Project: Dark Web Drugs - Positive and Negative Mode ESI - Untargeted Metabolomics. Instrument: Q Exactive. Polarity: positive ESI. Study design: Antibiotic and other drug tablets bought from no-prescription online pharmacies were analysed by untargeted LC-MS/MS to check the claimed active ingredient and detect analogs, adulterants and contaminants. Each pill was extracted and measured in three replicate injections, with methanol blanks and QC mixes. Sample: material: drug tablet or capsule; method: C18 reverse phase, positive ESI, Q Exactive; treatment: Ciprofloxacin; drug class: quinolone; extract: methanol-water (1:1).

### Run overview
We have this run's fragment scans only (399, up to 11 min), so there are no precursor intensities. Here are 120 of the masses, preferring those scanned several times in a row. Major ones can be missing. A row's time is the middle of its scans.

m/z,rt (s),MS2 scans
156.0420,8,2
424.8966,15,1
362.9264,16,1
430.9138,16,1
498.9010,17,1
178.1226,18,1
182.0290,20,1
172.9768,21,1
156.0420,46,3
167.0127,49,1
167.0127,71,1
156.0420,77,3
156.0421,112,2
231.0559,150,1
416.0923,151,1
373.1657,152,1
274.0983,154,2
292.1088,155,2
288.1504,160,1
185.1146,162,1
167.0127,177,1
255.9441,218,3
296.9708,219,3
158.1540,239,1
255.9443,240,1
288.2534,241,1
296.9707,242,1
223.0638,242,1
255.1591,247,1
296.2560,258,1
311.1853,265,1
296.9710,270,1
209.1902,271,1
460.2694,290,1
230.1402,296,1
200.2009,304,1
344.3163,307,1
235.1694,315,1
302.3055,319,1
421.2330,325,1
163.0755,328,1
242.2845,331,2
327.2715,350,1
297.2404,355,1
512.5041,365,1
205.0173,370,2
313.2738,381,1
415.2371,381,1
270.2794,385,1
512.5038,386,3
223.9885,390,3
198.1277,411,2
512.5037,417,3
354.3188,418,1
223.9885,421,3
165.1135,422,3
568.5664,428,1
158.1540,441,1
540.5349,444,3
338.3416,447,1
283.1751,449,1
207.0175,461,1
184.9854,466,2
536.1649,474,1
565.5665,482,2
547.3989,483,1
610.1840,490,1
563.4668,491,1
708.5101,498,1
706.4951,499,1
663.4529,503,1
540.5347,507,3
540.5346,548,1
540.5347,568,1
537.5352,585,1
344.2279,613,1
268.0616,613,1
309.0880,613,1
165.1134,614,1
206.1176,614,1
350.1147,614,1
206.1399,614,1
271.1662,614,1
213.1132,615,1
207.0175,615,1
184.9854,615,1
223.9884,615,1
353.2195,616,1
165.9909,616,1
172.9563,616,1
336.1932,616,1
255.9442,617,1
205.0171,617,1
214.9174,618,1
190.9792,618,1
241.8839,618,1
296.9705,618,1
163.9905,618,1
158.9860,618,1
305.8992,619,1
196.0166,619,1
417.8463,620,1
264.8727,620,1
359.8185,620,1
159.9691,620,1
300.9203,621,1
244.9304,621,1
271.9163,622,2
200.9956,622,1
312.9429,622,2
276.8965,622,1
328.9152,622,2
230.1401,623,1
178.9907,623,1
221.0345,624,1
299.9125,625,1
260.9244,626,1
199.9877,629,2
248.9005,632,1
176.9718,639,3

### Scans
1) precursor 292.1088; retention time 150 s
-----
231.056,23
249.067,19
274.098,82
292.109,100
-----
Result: C14H15FN3O3+; most likely C14H14FN3O3 as [M+H]+. No structure assigned. (p = 0.97).
Candidates for C14H14FN3O3 [M+H]+, with the chance of each: 0.26 O=C(O)c1c[nH]c2cc(N3CCNCC3)c(F)cc2c1=O; 0.74 not listed
Peak assignments: 292.109 C14H15FN3O3+ (precursor); 274.098 C14H13FN3O2+ (loss of H2O); 249.067 C12H10FN2O3+ (loss of C2H5N); 231.056 C12H8FN2O2+ (loss of C2H7NO)

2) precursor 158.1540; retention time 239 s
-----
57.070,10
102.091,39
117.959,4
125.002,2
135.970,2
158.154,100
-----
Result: C9H20NO+; most likely C9H19NO as [M+H]+. No structure assigned. This scan alone may not settle the call. (p = 0.87).
Peak assignments: 158.154 C9H20NO+ (precursor); 102.091 C5H12NO+ (loss of C4H8); 57.070 C4H9+

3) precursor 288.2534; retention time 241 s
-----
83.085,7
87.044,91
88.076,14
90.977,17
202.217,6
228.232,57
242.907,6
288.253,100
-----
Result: C16H34NO3+; most likely C16H33NO3 as [M+H]+. No structure assigned. (p = 0.94).
Candidates for C16H33NO3 [M+H]+, with the chance of each: 0.20 CCCCCCCCCCN(CCO)CCOC(C)=O (in silico); 0.80 not listed
Peak assignments: 288.253 C16H34NO3+ (precursor); 228.232 C14H30NO+ (loss of C2H4O2); 202.217 C12H28NO+ (loss of C4H6O2); 88.076 C4H10NO+; 87.044 C4H7O2+; 83.085 C6H11+

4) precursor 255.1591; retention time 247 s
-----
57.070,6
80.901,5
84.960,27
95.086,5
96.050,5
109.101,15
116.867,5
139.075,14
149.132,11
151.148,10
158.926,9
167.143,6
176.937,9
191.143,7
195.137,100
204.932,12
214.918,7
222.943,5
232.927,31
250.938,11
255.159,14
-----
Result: C14H23O4+; most likely C14H22O4 as [M+H]+. No structure assigned. (p = 0.89).
Peak assignments: 255.159 C14H23O4+ (precursor); 195.137 C12H19O2+ (loss of C2H4O2); 191.143 C13H19O+ (loss of CH2O2 + H2O); 167.143 C11H19O+ (loss of C3H4O3); 151.148 C11H19+; 149.132 C11H17+; 139.075 C8H11O2+; 109.101 C8H13+; 95.086 C7H11+; 57.070 C4H9+

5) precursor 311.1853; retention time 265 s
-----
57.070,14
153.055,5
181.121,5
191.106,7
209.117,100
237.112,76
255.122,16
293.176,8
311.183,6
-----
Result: C17H27O5+; most likely C17H26O5 as [M+H]+. No structure assigned. (p = 0.83).
Peak assignments: 311.183 C17H27O5+ (precursor); 293.176 C17H25O4+ (loss of H2O); 255.122 C13H19O5+ (loss of C4H8); 237.112 C13H17O4+ (loss of C4H10O); 209.117 C12H17O3+; 191.106 C12H15O2+; 153.055 C8H9O3+; 57.070 C4H9+

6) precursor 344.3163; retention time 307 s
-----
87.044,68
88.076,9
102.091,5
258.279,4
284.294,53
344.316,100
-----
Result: C20H42NO3+; most likely C20H41NO3 as [M+H]+. No structure assigned. (p = 0.90).
Candidates for C20H41NO3 [M+H]+, with the chance of each: 0.19 CCCCCCCCCCCCCCN(CCO)CCOC(C)=O (in silico); 0.81 not listed
Peak assignments: 344.316 C20H42NO3+ (precursor); 284.294 C18H38NO+ (loss of C2H4O2); 258.279 C16H36NO+ (loss of C4H6O2); 102.091 C5H12NO+; 88.076 C4H10NO+; 87.044 C4H7O2+

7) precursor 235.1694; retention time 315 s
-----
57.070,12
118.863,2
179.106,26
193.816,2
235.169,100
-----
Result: C15H23O2+; most likely C15H22O2 as [M+H]+. No structure assigned. (p = 0.85).
Candidates for C15H22O2 [M+H]+, with the chance of each: 0.34 3,5-Ditert-butyl-4-hydroxybenzaldehyde, CC(C)(C)c1cc(C=O)cc(C(C)(C)C)c1O; 0.04 3,5-Di-tert-butylsalicylaldehyde, CC(C)(C)c1cc(C=O)c(O)c(C(C)(C)C)c1; 0.62 not listed
Peak assignments: 235.169 C15H23O2+ (precursor); 179.106 C11H15O2+ (loss of C4H8); 57.070 C4H9+

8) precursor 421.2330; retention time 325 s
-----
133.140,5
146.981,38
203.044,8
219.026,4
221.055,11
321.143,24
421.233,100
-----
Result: C18H39NaO7P+; most likely C18H39O7P as [M+Na]+. No structure assigned. (p = 1.00). Class: Organic phosphoric acids and derivatives.
Candidates for C18H39O7P [M+Na]+, with the chance of each: 0.17 Tri(butoxyethyl)phosphate, CCCCOCCOP(=O)(OCCOCCCC)OCCOCCCC; 0.83 not listed
Peak assignments: 421.233 C18H39NaO7P+ (precursor); 321.143 C12H27NaO6P+; 221.055 C6H15NaO5P+; 203.044 C6H13NaO4P+; 146.981 C2H5NaO4P+

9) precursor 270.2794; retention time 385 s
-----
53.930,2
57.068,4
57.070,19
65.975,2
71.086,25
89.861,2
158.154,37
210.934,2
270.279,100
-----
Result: C17H36NO+; most likely C17H35NO as [M+H]+. No structure assigned. (p = 0.93).
Candidates for C17H35NO [M+H]+, with the chance of each: 0.28 N,N-bis(2-ethylhexyl)formamide, CCCCC(CC)CN(C=O)CC(CC)CCCC; 0.06 N,N-dioctylformamide, CCCCCCCCN(C=O)CCCCCCCC; 0.04 N-octylnonanamide, CCCCCCCCNC(=O)CCCCCCCC; 0.62 not listed
Peak assignments: 270.279 C17H36NO+ (precursor); 158.154 C9H20NO+; 71.086 C5H11+; 57.070 C4H9+

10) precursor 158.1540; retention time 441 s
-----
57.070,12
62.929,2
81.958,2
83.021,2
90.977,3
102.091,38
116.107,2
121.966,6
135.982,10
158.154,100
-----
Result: C9H20NO+; most likely C9H19NO as [M+H]+. No structure assigned. This scan alone may not settle the call. (p = 0.85).
Candidates for C9H19NO [M+H]+, with the chance of each: 0.35 N,N-dibutylformamide, CCCCN(C=O)CCCC; 0.07 N-tert-butyl-2,2-dimethylpropanamide, CC(C)(C)NC(=O)C(C)(C)C; 0.03 N-butyl-N-(2-methylpropyl)formamide, CCCCN(C=O)CC(C)C; 0.55 not listed
Peak assignments: 158.154 C9H20NO+ (precursor); 116.107 C6H14NO+ (loss of C3H6); 102.091 C5H12NO+ (loss of C4H8); 57.070 C4H9+

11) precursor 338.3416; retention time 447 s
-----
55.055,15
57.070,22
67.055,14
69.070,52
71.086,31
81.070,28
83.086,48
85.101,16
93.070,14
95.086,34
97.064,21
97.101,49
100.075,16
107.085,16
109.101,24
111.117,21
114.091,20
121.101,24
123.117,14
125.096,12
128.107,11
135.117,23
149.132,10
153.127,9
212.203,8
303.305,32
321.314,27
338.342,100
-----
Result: C22H44NO+; most likely C22H43NO as [M+H]+. No structure assigned. (p = 0.93). Class: Fatty Acyls.
Peak assignments: 338.342 C22H44NO+ (precursor); 321.314 C22H41O+ (loss of NH3); 303.305 C22H39+ (loss of H2O + NH3); 153.127 C10H17O+; 149.132 C11H17+; 135.117 C10H15+; 128.107 C7H14NO+; 125.096 C8H13O+; 123.117 C9H15+; 121.101 C9H13+; 114.091 C6H12NO+; 111.117 C8H15+; 109.101 C8H13+; 107.085 C8H11+; 100.075 C5H10NO+; 97.101 C7H13+; 97.064 C6H9O+; 95.086 C7H11+; 93.070 C7H9+; 85.101 C6H13+; 83.086 C6H11+; 81.070 C6H9+; 71.086 C5H11+; 69.070 C5H9+; 67.055 C5H7+; 57.070 C4H9+; 55.055 C4H7+

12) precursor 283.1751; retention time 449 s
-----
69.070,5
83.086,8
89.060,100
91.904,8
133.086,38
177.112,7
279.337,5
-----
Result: Tentatively Hexaethylene glycol, OCCOCCOCCOCCOCCOCCO (C12H26O7, [M+H]+). (p = 0.69). Class: Organooxygen compounds.
Candidates for C12H26O7 [M+H]+, with the chance of each: 0.69 Hexaethylene glycol, OCCOCCOCCOCCOCCOCCO; 0.31 not listed
Peak assignments: 177.112 C8H17O4+; 133.086 C6H13O3+; 89.060 C4H9O2+; 83.086 C6H11+; 69.070 C5H9+

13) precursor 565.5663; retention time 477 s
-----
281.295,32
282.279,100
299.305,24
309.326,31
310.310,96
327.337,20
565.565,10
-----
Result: Likely N-[2-(hexadecanoylamino)ethyl]octadecanamide, CCCCCCCCCCCCCCCCCC(=O)NCCNC(=O)CCCCCCCCCCCCCCC or a close isomer (C36H72N2O2, [M+H]+). (p = 0.73). Class: Fatty Acyls.
Peak assignments: 565.565 C36H73N2O2+ (precursor); 327.337 C20H43N2O+; 310.310 C20H40NO+; 309.326 C20H41N2+; 299.305 C18H39N2O+; 282.279 C18H36NO+; 281.295 C18H37N2+

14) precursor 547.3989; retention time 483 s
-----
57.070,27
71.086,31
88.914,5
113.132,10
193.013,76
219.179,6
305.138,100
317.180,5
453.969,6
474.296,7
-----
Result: C33H55O6+; most likely C33H54O6 as [M+H]+. No structure assigned. (p = 0.99). Class: Benzene and substituted derivatives.
Peak assignments: 305.138 C17H21O5+; 193.013 C9H5O5+; 113.132 C8H17+; 71.086 C5H11+; 57.070 C4H9+

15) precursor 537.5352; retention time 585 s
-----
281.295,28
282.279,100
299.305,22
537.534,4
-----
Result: Likely N-[2-(hexadecanoylamino)ethyl]hexadecanamide, CCCCCCCCCCCCCCCC(=O)NCCNC(=O)CCCCCCCCCCCCCCC or a close isomer (C34H68N2O2, [M+H]+). (p = 0.73). Class: Fatty Acyls.
Peak assignments: 537.534 C34H69N2O2+ (precursor); 299.305 C18H39N2O+; 282.279 C18H36NO+; 281.295 C18H37N2+

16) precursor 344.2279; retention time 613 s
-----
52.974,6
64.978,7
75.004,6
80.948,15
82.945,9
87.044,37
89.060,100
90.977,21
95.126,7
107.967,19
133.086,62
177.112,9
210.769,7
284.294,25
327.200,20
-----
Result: Tentatively heptaethylene glycol, OCCOCCOCCOCCOCCOCCOCCO (C14H30O8, [M+NH4]+). This ion alone may not settle the call. (p = 0.56).
Peak assignments: 327.200 C14H31O8+ (loss of NH3); 177.112 C8H17O4+; 133.086 C6H13O3+; 89.060 C4H9O2+; 87.044 C4H7O2+

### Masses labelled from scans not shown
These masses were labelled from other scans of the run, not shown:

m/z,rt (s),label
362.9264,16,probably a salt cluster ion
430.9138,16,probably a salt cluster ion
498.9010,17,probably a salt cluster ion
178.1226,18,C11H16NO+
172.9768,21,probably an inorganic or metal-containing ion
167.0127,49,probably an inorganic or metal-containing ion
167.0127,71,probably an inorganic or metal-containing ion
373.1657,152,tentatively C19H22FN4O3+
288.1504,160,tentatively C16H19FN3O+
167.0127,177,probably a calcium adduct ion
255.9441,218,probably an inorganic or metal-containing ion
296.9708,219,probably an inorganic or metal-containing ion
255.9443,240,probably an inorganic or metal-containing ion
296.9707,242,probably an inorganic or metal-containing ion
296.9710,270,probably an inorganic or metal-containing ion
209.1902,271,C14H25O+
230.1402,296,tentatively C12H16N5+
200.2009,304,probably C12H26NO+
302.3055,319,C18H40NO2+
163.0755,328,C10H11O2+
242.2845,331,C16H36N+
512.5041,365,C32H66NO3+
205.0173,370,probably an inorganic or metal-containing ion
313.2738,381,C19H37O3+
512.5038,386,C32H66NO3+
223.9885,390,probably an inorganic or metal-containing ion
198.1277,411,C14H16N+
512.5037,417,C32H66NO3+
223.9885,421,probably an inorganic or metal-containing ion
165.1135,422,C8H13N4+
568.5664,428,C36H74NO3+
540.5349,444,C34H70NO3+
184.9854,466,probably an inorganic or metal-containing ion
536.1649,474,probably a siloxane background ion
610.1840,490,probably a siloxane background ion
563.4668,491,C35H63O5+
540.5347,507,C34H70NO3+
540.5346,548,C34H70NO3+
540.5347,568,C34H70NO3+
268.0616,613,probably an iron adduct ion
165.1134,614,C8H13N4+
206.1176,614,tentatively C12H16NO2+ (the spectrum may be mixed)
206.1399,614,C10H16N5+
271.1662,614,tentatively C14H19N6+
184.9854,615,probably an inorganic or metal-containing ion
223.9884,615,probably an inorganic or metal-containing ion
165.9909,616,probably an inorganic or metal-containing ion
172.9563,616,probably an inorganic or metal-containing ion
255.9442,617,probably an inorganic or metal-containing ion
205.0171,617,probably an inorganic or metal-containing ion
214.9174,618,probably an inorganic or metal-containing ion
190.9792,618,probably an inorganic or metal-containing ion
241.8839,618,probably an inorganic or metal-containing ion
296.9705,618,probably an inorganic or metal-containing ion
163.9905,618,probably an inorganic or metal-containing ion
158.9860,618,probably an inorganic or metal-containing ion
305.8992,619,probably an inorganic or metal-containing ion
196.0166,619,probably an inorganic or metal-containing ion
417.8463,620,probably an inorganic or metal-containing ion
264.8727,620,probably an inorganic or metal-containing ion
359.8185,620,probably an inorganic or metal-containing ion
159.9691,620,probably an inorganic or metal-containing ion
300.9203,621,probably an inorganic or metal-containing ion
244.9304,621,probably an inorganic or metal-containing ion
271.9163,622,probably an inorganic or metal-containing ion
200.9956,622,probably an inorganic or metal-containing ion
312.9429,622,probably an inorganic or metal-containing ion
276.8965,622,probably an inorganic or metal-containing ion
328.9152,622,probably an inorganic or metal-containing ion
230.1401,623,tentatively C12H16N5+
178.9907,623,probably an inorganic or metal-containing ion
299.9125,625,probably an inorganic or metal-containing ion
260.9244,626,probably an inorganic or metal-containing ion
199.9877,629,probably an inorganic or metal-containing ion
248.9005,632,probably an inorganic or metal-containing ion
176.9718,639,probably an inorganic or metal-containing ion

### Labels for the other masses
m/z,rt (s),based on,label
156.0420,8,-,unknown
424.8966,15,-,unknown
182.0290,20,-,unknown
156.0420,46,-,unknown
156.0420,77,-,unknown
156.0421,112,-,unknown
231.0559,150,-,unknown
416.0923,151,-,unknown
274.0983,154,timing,probably [M+H-H2O]+ of the molecule that gives 292.1088 (C14H14FN3O3)
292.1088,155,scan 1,probably C14H14FN3O3 [M+H]+
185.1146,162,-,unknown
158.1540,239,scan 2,probably C9H19NO [M+H]+
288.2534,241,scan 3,probably C16H33NO3 [M+H]+
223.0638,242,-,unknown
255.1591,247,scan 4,probably C14H22O4 [M+H]+
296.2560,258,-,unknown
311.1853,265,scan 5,probably C17H26O5 [M+H]+
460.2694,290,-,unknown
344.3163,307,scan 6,probably C20H41NO3 [M+H]+
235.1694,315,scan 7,probably C15H22O2 [M+H]+
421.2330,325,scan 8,probably C18H39O7P [M+Na]+
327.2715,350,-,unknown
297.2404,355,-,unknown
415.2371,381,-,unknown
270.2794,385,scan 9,probably C17H35NO [M+H]+
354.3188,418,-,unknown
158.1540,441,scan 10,probably C9H19NO [M+H]+
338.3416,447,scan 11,probably C22H43NO [M+H]+
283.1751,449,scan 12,"tentatively Hexaethylene glycol, C12H26O7 [M+H]+, usually a lab contaminant"
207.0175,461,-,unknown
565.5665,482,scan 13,"likely N-[2-(hexadecanoylamino)ethyl]octadecanamide or an isomer, C36H72N2O2 [M+H]+, usually a lab contaminant"
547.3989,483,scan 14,probably C33H54O6 [M+H]+
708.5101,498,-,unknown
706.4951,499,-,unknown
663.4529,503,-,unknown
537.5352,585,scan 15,"likely N-[2-(hexadecanoylamino)ethyl]hexadecanamide or an isomer, C34H68N2O2 [M+H]+, usually a lab contaminant"
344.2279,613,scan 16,"tentatively heptaethylene glycol, C14H30O8 [M+NH4]+, usually a lab contaminant"
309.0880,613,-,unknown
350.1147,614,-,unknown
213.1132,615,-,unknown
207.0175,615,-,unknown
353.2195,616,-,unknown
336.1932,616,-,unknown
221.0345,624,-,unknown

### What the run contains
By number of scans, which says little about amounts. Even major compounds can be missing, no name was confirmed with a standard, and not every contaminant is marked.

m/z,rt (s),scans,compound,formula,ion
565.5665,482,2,"likely N-[2-(hexadecanoylamino)ethyl]octadecanamide or an isomer, usually a lab contaminant",C36H72N2O2,[M+H]+
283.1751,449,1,"tentatively Hexaethylene glycol, usually a lab contaminant",C12H26O7,[M+H]+
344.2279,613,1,"tentatively heptaethylene glycol, usually a lab contaminant",C14H30O8,[M+NH4]+
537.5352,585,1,"likely N-[2-(hexadecanoylamino)ethyl]hexadecanamide or an isomer, usually a lab contaminant",C34H68N2O2,[M+H]+